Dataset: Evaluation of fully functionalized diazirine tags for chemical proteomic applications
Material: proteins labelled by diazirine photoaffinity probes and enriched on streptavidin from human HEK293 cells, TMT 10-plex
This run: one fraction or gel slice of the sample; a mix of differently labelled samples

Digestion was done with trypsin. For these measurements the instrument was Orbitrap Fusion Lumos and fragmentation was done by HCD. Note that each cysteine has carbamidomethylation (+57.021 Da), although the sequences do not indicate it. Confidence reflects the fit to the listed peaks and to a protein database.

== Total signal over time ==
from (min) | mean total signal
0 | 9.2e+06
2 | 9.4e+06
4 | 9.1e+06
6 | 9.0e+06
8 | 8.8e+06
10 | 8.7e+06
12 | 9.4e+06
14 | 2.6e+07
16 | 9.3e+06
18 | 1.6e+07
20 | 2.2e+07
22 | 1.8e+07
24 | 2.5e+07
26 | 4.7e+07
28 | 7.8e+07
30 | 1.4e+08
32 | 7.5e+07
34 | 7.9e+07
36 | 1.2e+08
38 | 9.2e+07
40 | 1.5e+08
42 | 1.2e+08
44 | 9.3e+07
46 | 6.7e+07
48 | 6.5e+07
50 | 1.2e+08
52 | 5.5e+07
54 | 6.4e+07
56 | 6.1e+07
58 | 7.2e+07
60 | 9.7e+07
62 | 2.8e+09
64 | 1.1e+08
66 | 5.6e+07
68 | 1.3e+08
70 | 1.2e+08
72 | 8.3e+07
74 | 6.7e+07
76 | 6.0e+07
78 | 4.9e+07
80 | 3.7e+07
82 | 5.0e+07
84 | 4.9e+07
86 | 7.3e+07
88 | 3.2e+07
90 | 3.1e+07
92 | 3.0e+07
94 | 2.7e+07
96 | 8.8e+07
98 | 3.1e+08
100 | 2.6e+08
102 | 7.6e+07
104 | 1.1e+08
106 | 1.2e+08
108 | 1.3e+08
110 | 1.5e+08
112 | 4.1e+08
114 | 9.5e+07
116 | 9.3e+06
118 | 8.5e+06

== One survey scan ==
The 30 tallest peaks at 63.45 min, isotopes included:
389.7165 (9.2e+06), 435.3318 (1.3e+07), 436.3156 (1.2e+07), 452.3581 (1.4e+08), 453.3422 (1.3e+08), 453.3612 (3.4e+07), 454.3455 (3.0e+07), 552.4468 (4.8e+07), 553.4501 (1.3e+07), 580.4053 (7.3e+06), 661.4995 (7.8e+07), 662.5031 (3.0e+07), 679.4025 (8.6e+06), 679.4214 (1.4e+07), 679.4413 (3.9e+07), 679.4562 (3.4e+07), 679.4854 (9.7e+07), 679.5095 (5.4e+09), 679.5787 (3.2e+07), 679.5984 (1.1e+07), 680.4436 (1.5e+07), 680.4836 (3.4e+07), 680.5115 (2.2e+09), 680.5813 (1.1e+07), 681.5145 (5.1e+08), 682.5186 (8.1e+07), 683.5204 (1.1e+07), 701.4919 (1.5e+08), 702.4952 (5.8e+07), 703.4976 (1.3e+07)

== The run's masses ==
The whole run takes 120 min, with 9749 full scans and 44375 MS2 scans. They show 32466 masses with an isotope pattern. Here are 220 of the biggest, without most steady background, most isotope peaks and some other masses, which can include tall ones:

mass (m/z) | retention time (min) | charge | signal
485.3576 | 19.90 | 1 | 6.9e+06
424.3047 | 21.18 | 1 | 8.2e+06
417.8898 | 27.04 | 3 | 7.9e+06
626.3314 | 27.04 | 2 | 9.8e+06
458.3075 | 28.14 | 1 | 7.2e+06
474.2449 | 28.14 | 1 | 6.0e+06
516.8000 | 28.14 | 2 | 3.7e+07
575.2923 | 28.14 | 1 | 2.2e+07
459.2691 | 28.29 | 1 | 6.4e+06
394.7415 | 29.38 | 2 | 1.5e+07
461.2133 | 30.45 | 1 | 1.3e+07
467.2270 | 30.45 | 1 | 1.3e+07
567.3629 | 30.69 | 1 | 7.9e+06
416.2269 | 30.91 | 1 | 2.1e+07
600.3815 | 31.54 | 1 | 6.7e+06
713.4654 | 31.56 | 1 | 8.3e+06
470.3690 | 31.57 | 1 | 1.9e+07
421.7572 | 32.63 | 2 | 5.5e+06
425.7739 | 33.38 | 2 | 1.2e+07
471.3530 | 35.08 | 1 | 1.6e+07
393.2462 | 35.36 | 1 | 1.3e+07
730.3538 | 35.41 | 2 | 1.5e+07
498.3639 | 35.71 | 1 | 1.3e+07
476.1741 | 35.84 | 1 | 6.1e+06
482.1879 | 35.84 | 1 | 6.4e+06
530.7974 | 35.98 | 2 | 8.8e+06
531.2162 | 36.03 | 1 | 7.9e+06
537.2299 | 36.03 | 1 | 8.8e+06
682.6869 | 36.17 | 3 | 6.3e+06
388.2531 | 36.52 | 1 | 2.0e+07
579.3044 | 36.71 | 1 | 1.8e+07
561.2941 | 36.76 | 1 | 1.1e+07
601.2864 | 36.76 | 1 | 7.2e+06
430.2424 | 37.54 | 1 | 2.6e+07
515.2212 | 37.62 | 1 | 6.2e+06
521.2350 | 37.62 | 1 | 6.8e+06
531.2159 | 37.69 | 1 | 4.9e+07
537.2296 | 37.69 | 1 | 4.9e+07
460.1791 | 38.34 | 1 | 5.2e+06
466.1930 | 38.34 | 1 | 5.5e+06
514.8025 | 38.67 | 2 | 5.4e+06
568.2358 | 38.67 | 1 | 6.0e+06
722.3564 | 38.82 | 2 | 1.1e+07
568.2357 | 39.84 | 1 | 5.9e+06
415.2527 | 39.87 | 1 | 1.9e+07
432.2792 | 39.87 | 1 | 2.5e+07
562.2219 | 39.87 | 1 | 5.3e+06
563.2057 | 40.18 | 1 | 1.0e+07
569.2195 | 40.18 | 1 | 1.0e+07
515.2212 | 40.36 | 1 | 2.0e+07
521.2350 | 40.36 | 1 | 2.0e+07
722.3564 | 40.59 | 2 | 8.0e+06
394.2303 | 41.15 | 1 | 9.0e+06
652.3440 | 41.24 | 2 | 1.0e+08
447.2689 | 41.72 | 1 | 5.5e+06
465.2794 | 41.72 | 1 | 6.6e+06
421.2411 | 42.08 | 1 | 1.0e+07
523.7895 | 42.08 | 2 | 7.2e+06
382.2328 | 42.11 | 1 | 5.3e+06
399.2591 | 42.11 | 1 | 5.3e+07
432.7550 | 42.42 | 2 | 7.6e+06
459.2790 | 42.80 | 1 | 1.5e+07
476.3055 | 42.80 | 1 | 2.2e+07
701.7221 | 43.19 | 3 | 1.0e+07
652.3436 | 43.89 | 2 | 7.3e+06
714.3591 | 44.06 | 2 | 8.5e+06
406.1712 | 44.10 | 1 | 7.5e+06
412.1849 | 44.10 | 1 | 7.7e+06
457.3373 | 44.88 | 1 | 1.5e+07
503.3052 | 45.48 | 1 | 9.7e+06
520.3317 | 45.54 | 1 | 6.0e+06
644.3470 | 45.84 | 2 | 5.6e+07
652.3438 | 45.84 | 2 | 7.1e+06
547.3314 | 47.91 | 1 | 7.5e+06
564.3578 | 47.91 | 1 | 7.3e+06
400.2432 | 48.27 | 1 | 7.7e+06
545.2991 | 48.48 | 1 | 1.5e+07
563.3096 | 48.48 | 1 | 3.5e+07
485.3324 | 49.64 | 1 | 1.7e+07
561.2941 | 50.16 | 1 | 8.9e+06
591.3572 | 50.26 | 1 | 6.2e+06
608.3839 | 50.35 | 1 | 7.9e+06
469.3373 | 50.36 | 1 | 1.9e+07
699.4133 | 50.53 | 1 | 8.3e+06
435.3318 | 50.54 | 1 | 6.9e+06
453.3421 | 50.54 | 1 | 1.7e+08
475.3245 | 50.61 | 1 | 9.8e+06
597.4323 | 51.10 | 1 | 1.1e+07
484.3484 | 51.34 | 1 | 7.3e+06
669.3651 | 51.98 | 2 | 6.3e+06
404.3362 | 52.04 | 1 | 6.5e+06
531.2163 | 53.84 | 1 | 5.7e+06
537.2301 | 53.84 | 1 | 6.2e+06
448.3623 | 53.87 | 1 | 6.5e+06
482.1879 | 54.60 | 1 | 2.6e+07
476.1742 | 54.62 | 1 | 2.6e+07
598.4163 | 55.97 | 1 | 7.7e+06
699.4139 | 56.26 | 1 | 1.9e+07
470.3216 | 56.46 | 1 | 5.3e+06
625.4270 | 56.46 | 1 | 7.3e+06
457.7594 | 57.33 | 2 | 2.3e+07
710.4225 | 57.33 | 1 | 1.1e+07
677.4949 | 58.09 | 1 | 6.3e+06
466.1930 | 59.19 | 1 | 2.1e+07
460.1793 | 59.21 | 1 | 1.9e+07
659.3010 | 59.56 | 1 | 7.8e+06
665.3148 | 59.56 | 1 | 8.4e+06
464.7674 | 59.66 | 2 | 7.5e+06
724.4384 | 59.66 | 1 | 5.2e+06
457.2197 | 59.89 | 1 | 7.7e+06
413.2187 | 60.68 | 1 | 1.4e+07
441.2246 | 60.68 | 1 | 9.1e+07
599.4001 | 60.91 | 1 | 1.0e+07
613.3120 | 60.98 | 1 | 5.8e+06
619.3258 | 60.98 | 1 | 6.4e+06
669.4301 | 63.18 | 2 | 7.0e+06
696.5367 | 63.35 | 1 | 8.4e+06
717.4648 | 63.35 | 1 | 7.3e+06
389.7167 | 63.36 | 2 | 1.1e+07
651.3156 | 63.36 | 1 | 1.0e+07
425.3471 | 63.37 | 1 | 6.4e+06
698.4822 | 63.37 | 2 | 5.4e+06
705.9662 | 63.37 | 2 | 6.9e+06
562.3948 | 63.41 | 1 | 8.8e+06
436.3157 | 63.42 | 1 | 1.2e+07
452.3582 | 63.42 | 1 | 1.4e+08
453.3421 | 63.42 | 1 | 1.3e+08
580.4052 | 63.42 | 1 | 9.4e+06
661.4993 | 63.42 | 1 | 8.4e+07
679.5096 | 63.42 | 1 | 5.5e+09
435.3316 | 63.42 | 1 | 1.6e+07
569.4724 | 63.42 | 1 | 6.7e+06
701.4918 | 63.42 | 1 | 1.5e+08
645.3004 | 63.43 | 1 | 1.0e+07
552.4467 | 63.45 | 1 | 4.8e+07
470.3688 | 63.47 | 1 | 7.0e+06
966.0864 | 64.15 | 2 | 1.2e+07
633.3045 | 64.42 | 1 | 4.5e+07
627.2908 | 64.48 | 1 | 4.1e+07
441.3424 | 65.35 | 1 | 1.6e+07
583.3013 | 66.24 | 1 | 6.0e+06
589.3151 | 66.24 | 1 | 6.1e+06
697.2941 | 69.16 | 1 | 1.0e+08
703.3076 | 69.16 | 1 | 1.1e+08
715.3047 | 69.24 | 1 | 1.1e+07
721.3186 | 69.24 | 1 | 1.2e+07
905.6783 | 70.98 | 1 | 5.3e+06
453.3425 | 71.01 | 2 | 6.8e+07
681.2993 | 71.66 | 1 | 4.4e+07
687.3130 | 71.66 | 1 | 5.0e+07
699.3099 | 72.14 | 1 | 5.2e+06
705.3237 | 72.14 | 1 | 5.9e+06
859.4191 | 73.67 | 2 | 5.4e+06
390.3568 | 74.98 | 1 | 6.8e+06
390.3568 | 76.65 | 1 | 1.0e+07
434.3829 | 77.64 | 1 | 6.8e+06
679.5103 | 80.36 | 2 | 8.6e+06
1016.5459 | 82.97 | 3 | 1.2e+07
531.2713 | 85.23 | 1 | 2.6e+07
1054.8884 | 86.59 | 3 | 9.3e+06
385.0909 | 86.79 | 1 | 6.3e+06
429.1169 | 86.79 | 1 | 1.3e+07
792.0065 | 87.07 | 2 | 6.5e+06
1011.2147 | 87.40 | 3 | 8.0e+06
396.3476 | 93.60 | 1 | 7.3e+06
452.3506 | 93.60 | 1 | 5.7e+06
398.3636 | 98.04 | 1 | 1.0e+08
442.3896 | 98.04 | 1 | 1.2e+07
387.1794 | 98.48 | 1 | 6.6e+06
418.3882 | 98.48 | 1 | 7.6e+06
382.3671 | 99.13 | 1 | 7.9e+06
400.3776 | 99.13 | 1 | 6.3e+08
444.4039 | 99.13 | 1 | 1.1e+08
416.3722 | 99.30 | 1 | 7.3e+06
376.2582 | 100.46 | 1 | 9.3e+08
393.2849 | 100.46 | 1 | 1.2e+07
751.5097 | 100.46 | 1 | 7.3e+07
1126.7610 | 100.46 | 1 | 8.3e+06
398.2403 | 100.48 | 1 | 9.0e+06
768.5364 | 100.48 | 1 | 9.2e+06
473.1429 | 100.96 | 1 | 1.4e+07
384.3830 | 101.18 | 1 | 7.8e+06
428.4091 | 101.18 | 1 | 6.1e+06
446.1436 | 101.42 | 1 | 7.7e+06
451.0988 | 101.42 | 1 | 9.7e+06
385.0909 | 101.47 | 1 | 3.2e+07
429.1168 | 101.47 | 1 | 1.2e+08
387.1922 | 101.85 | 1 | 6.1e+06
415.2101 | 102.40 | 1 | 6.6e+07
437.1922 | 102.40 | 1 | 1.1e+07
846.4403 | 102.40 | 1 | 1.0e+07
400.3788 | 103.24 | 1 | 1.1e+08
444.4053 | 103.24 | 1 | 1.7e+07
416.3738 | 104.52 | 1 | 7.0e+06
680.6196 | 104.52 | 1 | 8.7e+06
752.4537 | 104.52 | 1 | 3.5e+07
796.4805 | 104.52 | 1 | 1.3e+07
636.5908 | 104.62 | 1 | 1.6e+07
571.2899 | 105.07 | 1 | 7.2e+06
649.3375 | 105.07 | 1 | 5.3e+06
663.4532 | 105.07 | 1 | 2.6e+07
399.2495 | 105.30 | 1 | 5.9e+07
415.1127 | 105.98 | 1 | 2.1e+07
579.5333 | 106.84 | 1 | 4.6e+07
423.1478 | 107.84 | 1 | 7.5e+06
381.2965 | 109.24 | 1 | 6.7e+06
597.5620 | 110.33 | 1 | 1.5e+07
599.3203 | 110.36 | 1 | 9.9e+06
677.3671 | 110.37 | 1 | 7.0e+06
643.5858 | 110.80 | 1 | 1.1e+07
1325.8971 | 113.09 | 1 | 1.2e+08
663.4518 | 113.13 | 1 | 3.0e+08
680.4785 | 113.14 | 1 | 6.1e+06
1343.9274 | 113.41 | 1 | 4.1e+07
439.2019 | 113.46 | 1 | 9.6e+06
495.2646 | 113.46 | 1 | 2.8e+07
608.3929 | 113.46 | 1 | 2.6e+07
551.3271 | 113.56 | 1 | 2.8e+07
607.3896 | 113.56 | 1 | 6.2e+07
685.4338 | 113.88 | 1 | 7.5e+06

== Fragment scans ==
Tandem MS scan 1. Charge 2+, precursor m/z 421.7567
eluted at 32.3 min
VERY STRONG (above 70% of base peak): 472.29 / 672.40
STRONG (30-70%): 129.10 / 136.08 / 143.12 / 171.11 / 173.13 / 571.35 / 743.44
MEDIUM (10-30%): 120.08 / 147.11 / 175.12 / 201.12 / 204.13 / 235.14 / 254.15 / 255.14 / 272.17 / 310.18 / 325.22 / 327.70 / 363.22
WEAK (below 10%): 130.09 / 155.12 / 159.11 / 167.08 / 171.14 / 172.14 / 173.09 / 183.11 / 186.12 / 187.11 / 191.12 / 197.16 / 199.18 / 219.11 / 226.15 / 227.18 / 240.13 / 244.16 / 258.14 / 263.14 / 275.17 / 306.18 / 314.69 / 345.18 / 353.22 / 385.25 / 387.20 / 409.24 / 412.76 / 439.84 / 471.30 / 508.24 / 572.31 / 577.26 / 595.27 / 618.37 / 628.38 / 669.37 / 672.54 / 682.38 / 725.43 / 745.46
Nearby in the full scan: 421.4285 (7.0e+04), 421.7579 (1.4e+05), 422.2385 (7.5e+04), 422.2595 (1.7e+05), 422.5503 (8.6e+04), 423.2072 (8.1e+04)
Candidate: VATVSLPR - 99%
Protein: Trypsin (P00761, Sus scrofa), a common contaminant
Fragment annotation: y4 = 472.29, y6 = 672.40, a2 = 143.12, y7 = 743.44, b2 = 171.11, int(TV-CO) = 173.13, y2 = 272.17, y7-H2O^2+ = 363.22, y2-NH3 = 255.14, b3-H2O = 254.15, y1 = 175.12, int(TV) = 201.12, y6-H2O^2+ = 327.70, y7-H2O = 725.43, y3 = 385.25, precursor-H2O^2+ = 412.76, int(TV-H2O) = 183.11, int(AT) = 173.09, b4-H2O = 353.22, int(VS-CO) = 159.11, int(VS) = 187.11, a3 = 244.16

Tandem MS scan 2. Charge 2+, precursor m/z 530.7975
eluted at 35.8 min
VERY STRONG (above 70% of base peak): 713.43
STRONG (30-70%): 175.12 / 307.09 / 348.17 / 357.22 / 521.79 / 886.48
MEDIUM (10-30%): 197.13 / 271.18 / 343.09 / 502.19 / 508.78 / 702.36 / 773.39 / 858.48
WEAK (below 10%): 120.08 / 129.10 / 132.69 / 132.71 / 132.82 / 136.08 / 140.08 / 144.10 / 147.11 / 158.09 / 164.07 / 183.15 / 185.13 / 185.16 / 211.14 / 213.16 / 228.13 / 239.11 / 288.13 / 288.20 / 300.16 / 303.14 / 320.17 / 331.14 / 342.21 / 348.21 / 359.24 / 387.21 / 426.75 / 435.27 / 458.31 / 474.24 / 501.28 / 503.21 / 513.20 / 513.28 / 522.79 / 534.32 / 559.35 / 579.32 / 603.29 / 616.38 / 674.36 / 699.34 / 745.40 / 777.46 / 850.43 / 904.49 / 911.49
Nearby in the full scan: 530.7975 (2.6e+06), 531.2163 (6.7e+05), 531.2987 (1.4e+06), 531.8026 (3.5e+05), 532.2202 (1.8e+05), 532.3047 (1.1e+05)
Candidate: [Formyl]-YRPGTVALR - 80%
Protein: Histone H3.3 (H3-3A, P84243) (or a close relative), if the peptide is right
Fragment annotation: y7 = 713.43, b2 = 348.17, y1 = 175.12, precursor-H2O^2+ = 521.79, b8 = 886.48, y7^2+ = 357.22, b7 = 773.39, a8 = 858.48, b6 = 702.36, y2-NH3 = 271.18, y6 = 616.38, a2 = 320.17, y8^2+ = 435.27, y1-NH3 = 158.09, y3-NH3 = 342.21, y8-NH3^2+ = 426.75, a1 = 164.07, a7 = 745.40, y7-H2O^2+ = 348.21, b5 = 603.29, a6 = 674.36, Y immonium = 136.08, y4 = 458.31, y2 = 288.20, y3 = 359.24, b2-NH3 = 331.14, y5 = 559.35, int(AL) = 185.13

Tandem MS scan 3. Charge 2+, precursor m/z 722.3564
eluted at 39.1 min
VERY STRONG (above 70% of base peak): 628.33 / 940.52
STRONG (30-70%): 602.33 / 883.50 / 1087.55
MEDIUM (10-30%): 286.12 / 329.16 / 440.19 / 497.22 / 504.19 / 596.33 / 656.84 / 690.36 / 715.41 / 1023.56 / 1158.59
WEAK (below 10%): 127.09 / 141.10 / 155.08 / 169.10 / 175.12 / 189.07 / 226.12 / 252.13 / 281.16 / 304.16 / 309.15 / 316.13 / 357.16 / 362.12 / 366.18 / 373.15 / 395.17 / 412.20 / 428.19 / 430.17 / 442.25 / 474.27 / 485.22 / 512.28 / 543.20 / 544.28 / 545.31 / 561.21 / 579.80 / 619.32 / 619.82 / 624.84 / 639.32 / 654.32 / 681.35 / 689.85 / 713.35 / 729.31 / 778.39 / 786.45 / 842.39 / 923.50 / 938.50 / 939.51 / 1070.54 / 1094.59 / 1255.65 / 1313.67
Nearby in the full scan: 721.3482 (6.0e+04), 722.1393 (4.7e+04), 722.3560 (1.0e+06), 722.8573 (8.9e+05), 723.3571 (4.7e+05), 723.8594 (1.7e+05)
Candidate: MGPAM[Oxidation]GPALGAGIER - 99%
Protein: Heterogeneous nuclear ribonucleoprotein M (HNRNPM, P52272)
Fragment annotation: y10 = 940.52, y13^2+ = 628.33, y9 = 883.50, y6 = 602.33, y11 = 1087.55, y14^2+ = 656.84, b5-CH4SO = 440.19, b3 = 286.12, y13-CH4SO^2+ = 596.33, precursor-CH4SO^2+ = 690.36, y11-CH4SO = 1023.56, y7 = 715.41, b5 = 504.19, b6-CH4SO = 497.22, y12 = 1158.59, a4 = 329.16, int(GPAM[Oxidation]) = 373.15, b4 = 357.16, int(PAM[Oxidation]) = 316.13, y1 = 175.12, y4 = 474.27, y11^2+ = 544.28, int(GPA) = 226.12, y14-CH4SO^2+ = 624.84, int(PA) = 169.10, y5 = 545.31, precursor-H2O^2+ = 713.35, y12-CH4SO = 1094.59, y8 = 786.45, y2 = 304.16, b6 = 561.21, b9 = 842.39, int(PA-CO) = 141.10, b9-CH4SO = 778.39, b8 = 729.31, b2 = 189.07, y12^2+ = 579.80, y10-NH3 = 923.50, int(GP-CO) = 127.09, y13-H2O^2+ isotope = 619.82, y13 = 1255.65, y9^2+ = 442.25, int(GP) = 155.08, y11-CH4SO^2+ = 512.28, y13-H2O^2+ = 619.32, b6-H2O = 543.20

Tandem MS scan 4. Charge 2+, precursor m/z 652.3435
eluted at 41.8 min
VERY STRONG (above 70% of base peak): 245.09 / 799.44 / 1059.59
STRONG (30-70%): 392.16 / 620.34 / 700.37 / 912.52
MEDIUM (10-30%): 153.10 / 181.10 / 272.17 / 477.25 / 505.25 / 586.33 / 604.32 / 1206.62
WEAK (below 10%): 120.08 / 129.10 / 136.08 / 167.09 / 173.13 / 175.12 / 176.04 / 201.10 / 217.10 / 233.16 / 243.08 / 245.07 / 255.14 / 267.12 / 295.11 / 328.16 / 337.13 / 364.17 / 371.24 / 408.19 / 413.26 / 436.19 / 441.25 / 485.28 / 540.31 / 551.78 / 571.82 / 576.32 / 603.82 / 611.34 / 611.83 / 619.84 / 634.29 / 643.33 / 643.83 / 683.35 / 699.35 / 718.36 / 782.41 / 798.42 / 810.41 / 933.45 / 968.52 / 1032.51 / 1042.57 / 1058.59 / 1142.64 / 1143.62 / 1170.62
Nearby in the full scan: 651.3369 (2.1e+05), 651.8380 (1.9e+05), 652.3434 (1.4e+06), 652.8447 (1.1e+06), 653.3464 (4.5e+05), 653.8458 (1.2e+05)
Candidate: PM[Oxidation]FIVNTNVPR - 99%
Protein: Macrophage migration inhibitory factor (MIF, P14174)
Fragment annotation: y9 = 1059.59, b2 = 245.09, y7 = 799.44, y6 = 700.37, y8 = 912.52, b3 = 392.16, precursor-CH4SO^2+ = 620.34, y2 = 272.17, b4 = 505.25, b2-CH4SO = 181.10, y5 = 586.33, a4 = 477.25, b5 = 604.32, y10 = 1206.62, b3-CH4SO = 328.16, int(M[Oxidation]FI) = 408.19, precursor-NH3^2+ = 643.83, y4 = 485.28, a2 = 217.10, int(M[Oxidation]F) = 295.11, y1 = 175.12, b4-CH4SO = 441.25, y10^2+ = 603.82, y2-NH3 = 255.14, b9 = 1032.51, int(M[Oxidation]F-CO) = 267.12, F immonium = 120.08, precursor-H2O^2+ = 643.33, y6-NH3 = 683.35, y9-NH3 = 1042.57, b6 = 718.36, y7-NH3 = 782.41, a5 = 576.32, b8 = 933.45, b5-CH4SO = 540.31, y3 = 371.24, y10-CH4SO^2+ = 571.82, a3 = 364.17

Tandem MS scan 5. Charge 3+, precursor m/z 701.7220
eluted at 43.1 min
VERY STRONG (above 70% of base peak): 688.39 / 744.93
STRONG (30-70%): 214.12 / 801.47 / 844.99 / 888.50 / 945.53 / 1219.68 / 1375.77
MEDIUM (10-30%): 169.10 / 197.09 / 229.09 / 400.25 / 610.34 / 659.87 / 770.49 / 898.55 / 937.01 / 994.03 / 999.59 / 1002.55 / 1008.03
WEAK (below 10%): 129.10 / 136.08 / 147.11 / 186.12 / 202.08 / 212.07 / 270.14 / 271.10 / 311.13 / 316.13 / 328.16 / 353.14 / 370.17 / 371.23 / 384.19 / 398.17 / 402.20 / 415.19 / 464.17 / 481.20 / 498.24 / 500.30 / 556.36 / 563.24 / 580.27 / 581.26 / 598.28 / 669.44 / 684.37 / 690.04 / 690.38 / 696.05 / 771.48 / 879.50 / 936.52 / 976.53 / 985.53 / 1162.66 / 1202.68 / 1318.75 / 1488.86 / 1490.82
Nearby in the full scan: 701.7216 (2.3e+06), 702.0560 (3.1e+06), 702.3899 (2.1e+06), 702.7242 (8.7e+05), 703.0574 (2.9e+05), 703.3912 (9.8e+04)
Candidate: VNNSSLIGVGYTQTLRPGVK - 99%
Protein: Non-selective voltage-gated ion channel VDAC2 (VDAC2, P45880)
Fragment annotation: y13^2+ = 688.39, y14^2+ = 744.93, y18^2+ = 945.53, y16^2+ = 844.99, b2 = 214.12, y11 = 1219.68, y17^2+ = 888.50, y13 = 1375.77, y15^2+ = 801.47, y19^2+ = 1002.55, y11^2+ = 610.34, y9 = 999.59, y4 = 400.25, b2-NH3 = 197.09, y18-NH3^2+ = 937.01, y7 = 770.49, int(NN) = 229.09, y8 = 898.55, y12^2+ = 659.87, y19-NH3^2+ = 994.03, b3 = 328.16, y5 = 556.36, y10 = 1162.66, y14 = 1488.86, a2 = 186.12, y12 = 1318.75, int(NS) = 202.08, b4 = 415.19, b3-NH3 = 311.13, y6 = 669.44, precursor-NH3^3+ = 696.05, y18-H2O^2+ = 936.52, y17-H2O^2+ = 879.50, y9^2+ = 500.30, int(NSSL) = 402.20, b4-NH3 = 398.17, b6-NH3 = 598.28, y1 = 147.11, Y immonium = 136.08, y1-H2O = 129.10, int(NNS) = 316.13, int(SLIG) = 371.23

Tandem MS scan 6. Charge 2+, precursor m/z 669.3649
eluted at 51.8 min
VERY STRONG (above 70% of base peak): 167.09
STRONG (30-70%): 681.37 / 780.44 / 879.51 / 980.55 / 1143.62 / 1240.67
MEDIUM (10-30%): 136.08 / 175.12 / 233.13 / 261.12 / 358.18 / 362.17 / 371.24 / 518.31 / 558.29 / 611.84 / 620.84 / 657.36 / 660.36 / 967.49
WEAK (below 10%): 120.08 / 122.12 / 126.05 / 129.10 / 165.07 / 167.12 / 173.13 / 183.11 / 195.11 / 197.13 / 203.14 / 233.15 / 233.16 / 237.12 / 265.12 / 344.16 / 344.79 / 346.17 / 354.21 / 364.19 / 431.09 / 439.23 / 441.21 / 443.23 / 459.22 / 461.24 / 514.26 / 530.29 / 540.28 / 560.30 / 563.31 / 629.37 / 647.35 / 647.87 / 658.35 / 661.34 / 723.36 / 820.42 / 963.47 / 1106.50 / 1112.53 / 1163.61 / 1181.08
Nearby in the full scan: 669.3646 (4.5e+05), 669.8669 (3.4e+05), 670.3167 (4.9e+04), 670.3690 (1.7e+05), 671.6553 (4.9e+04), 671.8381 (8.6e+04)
Candidate: PPYTVVYFPVR - 99%
Protein: Glutathione S-transferase P (GSTP1, P09211)
Fragment annotation: y8 = 980.55, y6 = 780.44, y10 = 1240.67, y5 = 681.37, y9 = 1143.62, y7 = 879.51, int(PY-CO) = 233.13, y10^2+ = 620.84, y1 = 175.12, Y immonium = 136.08, int(PY) = 261.12, int(PYT) = 362.17, y4 = 518.31, precursor-H2O^2+ = 660.36, y10-H2O^2+ = 611.84, b5 = 558.29, y3 = 371.24, b3 = 358.18, b6 = 657.36, b8 = 967.49, b4 = 459.22, y3-NH3 = 354.21, int(PYTV) = 461.24, F immonium = 120.08, b2 = 195.11, b7 = 820.42, b4-H2O = 441.21, int(PYT-H2O) = 344.16, int(PV) = 197.13, a5 = 530.29, a2 = 167.12, b5-H2O = 540.28, b10 = 1163.61, int(YT) = 265.12, y9-H2O^2+ = 563.31, int(YT-CO) = 237.12, int(YTV-H2O) = 346.17, int(YTV) = 364.19

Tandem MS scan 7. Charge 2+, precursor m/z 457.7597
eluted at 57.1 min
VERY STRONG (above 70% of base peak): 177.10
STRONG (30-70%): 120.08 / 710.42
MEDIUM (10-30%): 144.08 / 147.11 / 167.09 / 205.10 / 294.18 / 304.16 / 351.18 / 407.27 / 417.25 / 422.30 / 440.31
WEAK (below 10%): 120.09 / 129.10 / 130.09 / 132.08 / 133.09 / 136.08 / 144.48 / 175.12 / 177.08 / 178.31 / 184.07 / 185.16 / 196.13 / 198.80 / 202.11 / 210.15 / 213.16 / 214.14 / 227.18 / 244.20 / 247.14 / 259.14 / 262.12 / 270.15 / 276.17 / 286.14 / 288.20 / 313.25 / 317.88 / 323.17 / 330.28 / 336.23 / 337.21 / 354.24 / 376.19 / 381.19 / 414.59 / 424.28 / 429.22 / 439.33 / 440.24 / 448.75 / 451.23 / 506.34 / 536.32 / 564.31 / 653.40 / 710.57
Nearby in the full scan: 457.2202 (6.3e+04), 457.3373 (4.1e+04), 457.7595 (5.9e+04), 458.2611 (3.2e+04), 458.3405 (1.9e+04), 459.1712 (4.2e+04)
Candidate: GFGFVLFK - 99%
Protein: Heterogeneous nuclear ribonucleoprotein D0 (HNRNPD, Q14103) (or a close relative)
Fragment annotation: a2 = 177.10, y6 = 710.42, F immonium = 120.08, b2 = 205.10, y2 = 294.18, int(GFV) = 304.16, y3 = 407.27, y1 = 147.11, int(GFVL) = 417.25, y5 = 653.40, y4 = 506.34, y1-H2O = 129.10, b3 = 262.12, y1-NH3 = 130.09, precursor-H2O^2+ = 448.75, int(FGFV) = 451.23, y2-H2O = 276.17, int(VL-CO) = 185.16, int(FV) = 247.14, int(VL) = 213.16

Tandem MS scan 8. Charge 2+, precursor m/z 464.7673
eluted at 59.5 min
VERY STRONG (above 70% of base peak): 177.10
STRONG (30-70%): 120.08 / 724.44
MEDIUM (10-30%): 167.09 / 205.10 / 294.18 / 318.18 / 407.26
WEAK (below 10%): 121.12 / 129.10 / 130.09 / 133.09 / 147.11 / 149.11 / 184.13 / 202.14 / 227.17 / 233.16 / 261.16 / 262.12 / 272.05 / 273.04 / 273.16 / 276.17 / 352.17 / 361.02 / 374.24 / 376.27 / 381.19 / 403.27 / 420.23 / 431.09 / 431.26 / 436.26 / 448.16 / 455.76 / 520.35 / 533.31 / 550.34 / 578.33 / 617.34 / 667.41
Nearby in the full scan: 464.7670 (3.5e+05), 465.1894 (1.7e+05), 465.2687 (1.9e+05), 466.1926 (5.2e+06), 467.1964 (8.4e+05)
Candidate: GFGFILFK - 99%
Protein: Heterogeneous nuclear ribonucleoprotein A/B (HNRNPAB, Q99729)
Fragment annotation: a2 = 177.10, y6 = 724.44, F immonium = 120.08, y2 = 294.18, int(GFI) = 318.18, b2 = 205.10, y3 = 407.26, y4 = 520.35, int(GFIL) = 431.26, y1 = 147.11, b3 = 262.12, y5 = 667.41, precursor-H2O^2+ = 455.76, y1-H2O = 129.10, y1-NH3 = 130.09, y2-H2O = 276.17, int(FI) = 261.16, int(IL) = 227.17, y7^2+ = 436.26, int(FI-CO) = 233.16, int(FIL) = 374.24, b6-H2O = 617.34, int(FGF) = 352.17

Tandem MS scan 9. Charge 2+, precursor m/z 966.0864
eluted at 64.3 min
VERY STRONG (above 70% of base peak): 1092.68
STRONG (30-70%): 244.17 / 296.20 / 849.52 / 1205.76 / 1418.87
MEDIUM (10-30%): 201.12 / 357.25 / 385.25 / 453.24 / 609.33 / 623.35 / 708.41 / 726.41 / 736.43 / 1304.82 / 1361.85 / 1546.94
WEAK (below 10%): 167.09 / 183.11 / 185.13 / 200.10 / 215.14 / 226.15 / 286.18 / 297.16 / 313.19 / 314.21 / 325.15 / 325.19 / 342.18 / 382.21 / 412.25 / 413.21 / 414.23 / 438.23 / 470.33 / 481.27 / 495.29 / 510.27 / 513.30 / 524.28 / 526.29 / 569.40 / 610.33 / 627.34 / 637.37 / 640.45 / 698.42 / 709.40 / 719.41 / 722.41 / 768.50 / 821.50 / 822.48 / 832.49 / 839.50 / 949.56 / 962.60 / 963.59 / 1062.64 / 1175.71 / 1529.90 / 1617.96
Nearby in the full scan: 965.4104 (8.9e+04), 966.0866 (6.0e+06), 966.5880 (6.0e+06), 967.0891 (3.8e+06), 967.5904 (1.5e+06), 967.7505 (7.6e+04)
Candidate: VTIAQGGVLPNIQAVLLPK - 99%
Protein: Histone H2A type 2-A (H2AC18, Q6FI13) (or a close relative)
Fragment annotation: y10 = 1092.68, y11 = 1205.76, y14 = 1418.87, b3-H2O = 296.20, y2 = 244.17, y13 = 1361.85, b4 = 385.25, int(PNIQAV) = 623.35, y3 = 357.25, b8-H2O = 708.41, int(PNIQ) = 453.24, y15 = 1546.94, b2 = 201.12, y12 = 1304.82, b8 = 726.41, b7-H2O = 609.33, int(IAQ) = 313.19, y4 = 470.33, int(PNIQA) = 524.28, int(AQ) = 200.10, y16 = 1617.96, b9-H2O = 821.50, b5 = 513.30, b7 = 627.34, int(LPN) = 325.19, y15-NH3 = 1529.90, int(TIA) = 286.18, b3 = 314.21, b5-H2O = 495.29, b8-NH3 = 709.40, b9 = 839.50, int(QGGV) = 342.18, int(TI) = 215.14, b2-H2O = 183.11, y7 = 768.50, int(IA) = 185.13, y5 = 569.40, a8 = 698.42, y2-H2O = 226.15, y6 = 640.45, int(IQAV) = 412.25

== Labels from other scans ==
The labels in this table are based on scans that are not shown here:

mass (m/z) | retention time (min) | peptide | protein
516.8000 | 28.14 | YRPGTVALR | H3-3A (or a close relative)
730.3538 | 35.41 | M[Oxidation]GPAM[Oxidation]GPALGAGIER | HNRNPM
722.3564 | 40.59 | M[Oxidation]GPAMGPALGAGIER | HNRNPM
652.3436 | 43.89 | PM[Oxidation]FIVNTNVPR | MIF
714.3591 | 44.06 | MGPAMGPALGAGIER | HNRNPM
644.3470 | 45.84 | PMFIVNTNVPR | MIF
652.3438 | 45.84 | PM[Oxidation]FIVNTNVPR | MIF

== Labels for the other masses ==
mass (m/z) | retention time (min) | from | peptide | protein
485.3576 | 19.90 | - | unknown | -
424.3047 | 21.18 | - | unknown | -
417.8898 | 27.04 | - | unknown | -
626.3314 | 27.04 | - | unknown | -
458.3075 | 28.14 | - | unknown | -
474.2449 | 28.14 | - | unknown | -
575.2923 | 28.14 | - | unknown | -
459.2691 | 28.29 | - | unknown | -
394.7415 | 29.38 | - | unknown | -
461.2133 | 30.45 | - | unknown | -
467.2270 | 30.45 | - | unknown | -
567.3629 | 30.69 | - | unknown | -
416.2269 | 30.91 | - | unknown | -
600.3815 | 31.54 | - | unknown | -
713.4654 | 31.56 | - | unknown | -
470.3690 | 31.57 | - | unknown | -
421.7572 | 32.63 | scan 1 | VATVSLPR | Trypsin (P00761) of Sus scrofa, a contaminant
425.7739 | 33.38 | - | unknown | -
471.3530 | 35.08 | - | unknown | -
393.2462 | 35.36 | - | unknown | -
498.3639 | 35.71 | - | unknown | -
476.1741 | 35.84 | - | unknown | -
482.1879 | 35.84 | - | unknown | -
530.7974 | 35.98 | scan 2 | [Formyl]-YRPGTVALR (uncertain) | H3-3A (or a close relative), if the peptide is right
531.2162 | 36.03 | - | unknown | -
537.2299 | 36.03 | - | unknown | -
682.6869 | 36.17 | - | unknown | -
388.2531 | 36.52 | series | probably a PEG-type polymer or detergent, one of a series 44.026 Da apart in neutral mass | -
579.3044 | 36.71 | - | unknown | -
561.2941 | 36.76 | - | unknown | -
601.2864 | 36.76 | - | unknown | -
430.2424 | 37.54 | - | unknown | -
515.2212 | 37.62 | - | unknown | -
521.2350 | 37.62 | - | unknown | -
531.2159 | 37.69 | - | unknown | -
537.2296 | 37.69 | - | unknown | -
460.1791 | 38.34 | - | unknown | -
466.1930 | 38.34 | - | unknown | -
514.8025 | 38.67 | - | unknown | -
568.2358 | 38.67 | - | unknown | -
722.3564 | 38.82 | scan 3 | MGPAM[Oxidation]GPALGAGIER | HNRNPM
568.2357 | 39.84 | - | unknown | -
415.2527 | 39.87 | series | probably a PEG-type polymer or detergent, one of a series 44.026 Da apart in neutral mass | -
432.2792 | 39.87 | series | probably a PEG-type polymer or detergent, one of a series 44.026 Da apart in neutral mass | -
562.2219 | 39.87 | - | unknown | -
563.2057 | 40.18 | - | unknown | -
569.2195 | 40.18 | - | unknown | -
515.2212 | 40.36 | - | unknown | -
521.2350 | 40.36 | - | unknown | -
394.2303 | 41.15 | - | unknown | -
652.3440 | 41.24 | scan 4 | PM[Oxidation]FIVNTNVPR | MIF
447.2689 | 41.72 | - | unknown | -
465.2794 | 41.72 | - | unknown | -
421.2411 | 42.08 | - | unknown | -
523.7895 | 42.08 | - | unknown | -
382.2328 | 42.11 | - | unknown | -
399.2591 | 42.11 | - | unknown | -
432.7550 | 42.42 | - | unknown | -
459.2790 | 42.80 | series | probably a PEG-type polymer or detergent, one of a series 44.026 Da apart in neutral mass | -
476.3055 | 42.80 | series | probably a PEG-type polymer or detergent, one of a series 44.026 Da apart in neutral mass | -
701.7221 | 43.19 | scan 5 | VNNSSLIGVGYTQTLRPGVK | VDAC2
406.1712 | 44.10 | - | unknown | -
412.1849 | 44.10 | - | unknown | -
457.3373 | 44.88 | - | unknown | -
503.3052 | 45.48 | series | probably a PEG-type polymer or detergent, one of a series 44.026 Da apart in neutral mass | -
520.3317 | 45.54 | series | probably a PEG-type polymer or detergent, one of a series 44.026 Da apart in neutral mass | -
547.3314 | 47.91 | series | probably a PEG-type polymer or detergent, one of a series 44.026 Da apart in neutral mass | -
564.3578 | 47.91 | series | probably a PEG-type polymer or detergent, one of a series 44.026 Da apart in neutral mass | -
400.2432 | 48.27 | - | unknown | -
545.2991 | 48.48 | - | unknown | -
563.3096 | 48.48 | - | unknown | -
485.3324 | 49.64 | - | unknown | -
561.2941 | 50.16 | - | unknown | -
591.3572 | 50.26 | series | probably a PEG-type polymer or detergent, one of a series 44.026 Da apart in neutral mass | -
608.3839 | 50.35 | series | probably a PEG-type polymer or detergent, one of a series 44.026 Da apart in neutral mass | -
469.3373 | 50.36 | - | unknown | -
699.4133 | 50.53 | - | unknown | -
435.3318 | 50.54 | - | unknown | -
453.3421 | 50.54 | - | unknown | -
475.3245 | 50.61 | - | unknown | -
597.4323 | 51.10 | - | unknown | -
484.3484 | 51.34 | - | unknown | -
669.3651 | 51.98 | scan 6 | PPYTVVYFPVR | GSTP1
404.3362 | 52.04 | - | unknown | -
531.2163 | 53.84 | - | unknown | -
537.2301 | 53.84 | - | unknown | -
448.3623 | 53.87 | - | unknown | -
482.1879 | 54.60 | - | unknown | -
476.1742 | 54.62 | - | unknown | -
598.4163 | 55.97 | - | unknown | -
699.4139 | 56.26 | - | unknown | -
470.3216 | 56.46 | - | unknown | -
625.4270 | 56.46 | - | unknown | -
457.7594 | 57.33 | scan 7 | GFGFVLFK | HNRNPD (or a close relative)
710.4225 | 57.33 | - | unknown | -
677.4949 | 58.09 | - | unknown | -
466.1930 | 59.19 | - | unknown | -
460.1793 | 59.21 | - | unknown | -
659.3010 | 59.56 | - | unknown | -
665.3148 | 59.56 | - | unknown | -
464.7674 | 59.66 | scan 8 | GFGFILFK | HNRNPAB
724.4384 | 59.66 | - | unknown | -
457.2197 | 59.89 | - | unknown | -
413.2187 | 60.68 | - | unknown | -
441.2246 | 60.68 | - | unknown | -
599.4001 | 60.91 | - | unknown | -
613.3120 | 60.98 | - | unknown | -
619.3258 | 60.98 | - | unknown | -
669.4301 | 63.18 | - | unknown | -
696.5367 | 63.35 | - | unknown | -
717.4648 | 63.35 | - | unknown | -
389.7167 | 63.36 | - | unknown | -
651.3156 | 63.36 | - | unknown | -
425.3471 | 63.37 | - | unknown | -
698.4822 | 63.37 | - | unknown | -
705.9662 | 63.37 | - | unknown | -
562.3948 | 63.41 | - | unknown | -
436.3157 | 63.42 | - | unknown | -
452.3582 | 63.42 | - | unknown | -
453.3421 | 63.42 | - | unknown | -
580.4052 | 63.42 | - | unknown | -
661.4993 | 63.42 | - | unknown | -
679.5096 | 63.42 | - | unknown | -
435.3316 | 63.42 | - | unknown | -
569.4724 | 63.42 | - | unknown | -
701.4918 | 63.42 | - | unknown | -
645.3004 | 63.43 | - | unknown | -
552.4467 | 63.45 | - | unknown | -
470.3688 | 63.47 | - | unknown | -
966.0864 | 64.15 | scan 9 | VTIAQGGVLPNIQAVLLPK | H2AC18 (or a close relative)
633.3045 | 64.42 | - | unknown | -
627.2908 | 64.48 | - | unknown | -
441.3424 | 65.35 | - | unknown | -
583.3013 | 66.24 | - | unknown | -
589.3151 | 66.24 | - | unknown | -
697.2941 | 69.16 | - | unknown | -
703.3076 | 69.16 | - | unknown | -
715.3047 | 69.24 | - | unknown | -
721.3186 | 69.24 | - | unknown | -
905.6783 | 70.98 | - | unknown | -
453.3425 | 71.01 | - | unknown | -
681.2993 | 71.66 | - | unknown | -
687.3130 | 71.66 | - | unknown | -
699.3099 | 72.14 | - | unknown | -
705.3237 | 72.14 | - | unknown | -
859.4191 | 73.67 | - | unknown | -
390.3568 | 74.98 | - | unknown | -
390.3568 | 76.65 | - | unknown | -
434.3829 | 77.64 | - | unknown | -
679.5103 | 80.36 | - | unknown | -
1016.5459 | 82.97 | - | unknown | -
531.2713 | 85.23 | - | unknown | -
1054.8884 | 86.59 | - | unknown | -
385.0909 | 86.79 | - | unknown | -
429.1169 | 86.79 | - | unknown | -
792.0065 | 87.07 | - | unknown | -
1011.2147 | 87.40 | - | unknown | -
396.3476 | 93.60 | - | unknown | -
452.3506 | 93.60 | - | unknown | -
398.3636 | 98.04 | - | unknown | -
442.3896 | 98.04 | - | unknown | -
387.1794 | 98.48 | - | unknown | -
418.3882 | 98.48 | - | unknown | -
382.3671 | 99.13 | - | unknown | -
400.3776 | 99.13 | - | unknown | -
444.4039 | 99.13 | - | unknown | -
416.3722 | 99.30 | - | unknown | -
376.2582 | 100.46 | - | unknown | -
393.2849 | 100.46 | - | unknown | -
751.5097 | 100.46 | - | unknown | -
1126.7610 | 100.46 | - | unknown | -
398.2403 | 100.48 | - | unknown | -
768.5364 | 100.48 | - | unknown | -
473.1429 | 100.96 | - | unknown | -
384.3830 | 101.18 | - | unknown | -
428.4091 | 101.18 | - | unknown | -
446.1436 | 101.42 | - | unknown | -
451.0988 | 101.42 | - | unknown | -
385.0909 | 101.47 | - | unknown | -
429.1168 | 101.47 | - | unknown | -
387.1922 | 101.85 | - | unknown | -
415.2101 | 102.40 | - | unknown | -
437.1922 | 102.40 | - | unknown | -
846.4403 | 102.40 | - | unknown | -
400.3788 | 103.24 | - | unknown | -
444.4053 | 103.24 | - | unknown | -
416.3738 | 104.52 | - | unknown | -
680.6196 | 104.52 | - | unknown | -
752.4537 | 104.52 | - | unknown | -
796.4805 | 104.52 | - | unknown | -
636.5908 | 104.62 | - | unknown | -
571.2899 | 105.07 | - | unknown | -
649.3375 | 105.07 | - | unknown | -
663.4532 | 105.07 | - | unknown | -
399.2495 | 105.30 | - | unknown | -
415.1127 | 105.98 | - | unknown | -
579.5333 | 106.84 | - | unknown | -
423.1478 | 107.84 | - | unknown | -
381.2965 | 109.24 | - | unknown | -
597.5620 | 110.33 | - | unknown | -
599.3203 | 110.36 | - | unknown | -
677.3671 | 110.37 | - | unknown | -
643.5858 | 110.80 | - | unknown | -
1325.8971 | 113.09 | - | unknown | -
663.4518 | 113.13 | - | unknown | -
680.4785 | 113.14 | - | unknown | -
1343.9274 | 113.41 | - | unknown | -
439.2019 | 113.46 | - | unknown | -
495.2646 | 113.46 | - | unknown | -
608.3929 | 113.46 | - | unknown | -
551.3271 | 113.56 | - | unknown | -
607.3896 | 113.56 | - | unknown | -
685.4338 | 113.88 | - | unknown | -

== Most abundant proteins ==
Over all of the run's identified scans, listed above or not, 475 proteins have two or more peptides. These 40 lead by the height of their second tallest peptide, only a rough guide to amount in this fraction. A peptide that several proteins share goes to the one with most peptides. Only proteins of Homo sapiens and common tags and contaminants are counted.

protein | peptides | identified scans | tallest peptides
ADP/ATP translocase 2 (SLC25A5, P05141) | 36 | 122 | 4.4e+07 2.3e+07 7.1e+06
Histone H2A type 2-A (H2AC18, Q6FI13) (or a close relative) | 10 | 50 | 1.2e+08 1.2e+07 4.8e+06
Actin, cytoplasmic 2 (ACTG1, P63261) (or a close relative) | 29 | 88 | 5.5e+06 4.6e+06 3.4e+06
Histone H3.3 (H3-3A, P84243) (or a close relative) | 12 | 28 | 3.7e+07 3.8e+06 1.2e+06
Non-selective voltage-gated ion channel VDAC2 (VDAC2, P45880) | 21 | 29 | 1.0e+07 2.2e+06 9.6e+05
Tubulin beta chain (TUBB, P07437) | 15 | 48 | 6.9e+06 2.0e+06 1.4e+06
Histone H1.4 (H1-4, P10412) (or a close relative) | 15 | 18 | 4.0e+06 1.8e+06 7.1e+05
Histone H4 (H4C1, P62805) | 15 | 52 | 5.6e+06 1.6e+06 1.3e+06
Trypsin (P00761, Sus scrofa), a common contaminant | 4 | 6 | 5.5e+06 1.5e+06 2.4e+05
Heterogeneous nuclear ribonucleoprotein A/B (HNRNPAB, Q99729) | 9 | 17 | 7.5e+06 1.3e+06 6.5e+05
Spliceosome RNA helicase DDX39B (DDX39B, Q13838) | 7 | 8 | 2.1e+06 1.2e+06 2.6e+05
Delta(14)-sterol reductase LBR (LBR, Q14739) | 8 | 18 | 3.3e+06 1.0e+06 7.3e+05
Glutathione S-transferase P (GSTP1, P09211) | 6 | 13 | 6.3e+06 9.7e+05 3.4e+05
Transmembrane protein 33 (TMEM33, P57088) | 8 | 11 | 2.1e+06 9.7e+05 9.4e+05
Heterogeneous nuclear ribonucleoprotein M (HNRNPM, P52272) | 9 | 47 | 1.5e+07 9.4e+05 8.9e+05
Elongation factor 1-alpha 1 (EEF1A1, P68104) (or a close relative) | 17 | 30 | 4.8e+06 9.2e+05 8.0e+05
Histone H2B type 1-D (H2BC5, P58876) (or a close relative) | 10 | 18 | 3.6e+06 9.0e+05 7.3e+05
Streptavidin (P22629, Streptomyces avidinii), a common contaminant | 10 | 17 | 1.4e+06 8.8e+05 7.5e+05
Thioredoxin domain-containing protein 5 (TXNDC5, Q8NBS9) | 4 | 7 | 1.7e+06 8.6e+05 3.6e+05
ADP/ATP translocase 3 (SLC25A6, P12236) | 10 | 31 | 4.6e+06 8.5e+05 6.6e+05
Non-selective voltage-gated ion channel VDAC1 (VDAC1, P21796) | 15 | 28 | 8.1e+06 8.2e+05 8.1e+05
Macrophage migration inhibitory factor (MIF, P14174) | 5 | 88 | 1.0e+08 7.8e+05 3.9e+05
Lanosterol 14-alpha demethylase (CYP51A1, Q16850) | 7 | 21 | 1.8e+06 7.6e+05 1.6e+05
Apoptosis-inducing factor 1, mitochondrial (AIFM1, O95831) | 7 | 13 | 1.8e+06 7.6e+05 4.3e+05
CAAX prenyl protease 1 homolog (ZMPSTE24, O75844) | 3 | 13 | 2.0e+06 7.6e+05 5.0e+04
Heat shock 70 kDa protein 1A (HSPA1A, P0DMV8) | 9 | 12 | 8.7e+05 7.6e+05 1.2e+05
60 kDa heat shock protein, mitochondrial (HSPD1, P10809) | 14 | 21 | 3.9e+06 7.4e+05 5.0e+05
Solute carrier family 25 member 3 (SLC25A3, Q00325) | 23 | 41 | 1.7e+06 7.3e+05 5.7e+05
Calnexin (CANX, P27824) | 5 | 11 | 1.3e+06 7.3e+05 1.3e+05
Polypyrimidine tract-binding protein 1 (PTBP1, P26599) | 7 | 10 | 1.5e+06 7.2e+05 6.9e+05
Heterogeneous nuclear ribonucleoprotein D0 (HNRNPD, Q14103) | 5 | 18 | 2.3e+07 7.1e+05 4.6e+05
3-beta-hydroxysteroid-Delta(8),Delta(7)-isomerase (EBP, Q15125) | 3 | 5 | 2.2e+06 7.1e+05 3.3e+05
Very-long-chain enoyl-CoA reductase (TECR, Q9NZ01) | 6 | 10 | 2.4e+06 7.0e+05 8.5e+04
Thioredoxin-related transmembrane protein 1 (TMX1, Q9H3N1) | 5 | 6 | 2.0e+06 7.0e+05 2.7e+05
Glutathione S-transferase 3, mitochondrial (MGST3, O14880) | 7 | 14 | 1.1e+06 6.7e+05 3.7e+05
ATP-dependent RNA helicase A (DHX9, Q08211) | 12 | 15 | 7.9e+05 6.6e+05 5.1e+05
ATP-binding cassette sub-family D member 3 (ABCD3, P28288) | 9 | 13 | 1.1e+06 6.4e+05 5.0e+05
Phosphatidylinositol-3-phosphatase SAC1 (SACM1L, Q9NTJ5) | 7 | 10 | 7.2e+05 6.1e+05 5.2e+05
Heat shock protein HSP 90-beta (HSP90AB1, P08238) | 14 | 20 | 8.5e+05 5.8e+05 3.5e+05
Malate dehydrogenase, mitochondrial (MDH2, P40926) | 7 | 12 | 1.5e+06 5.7e+05 2.7e+05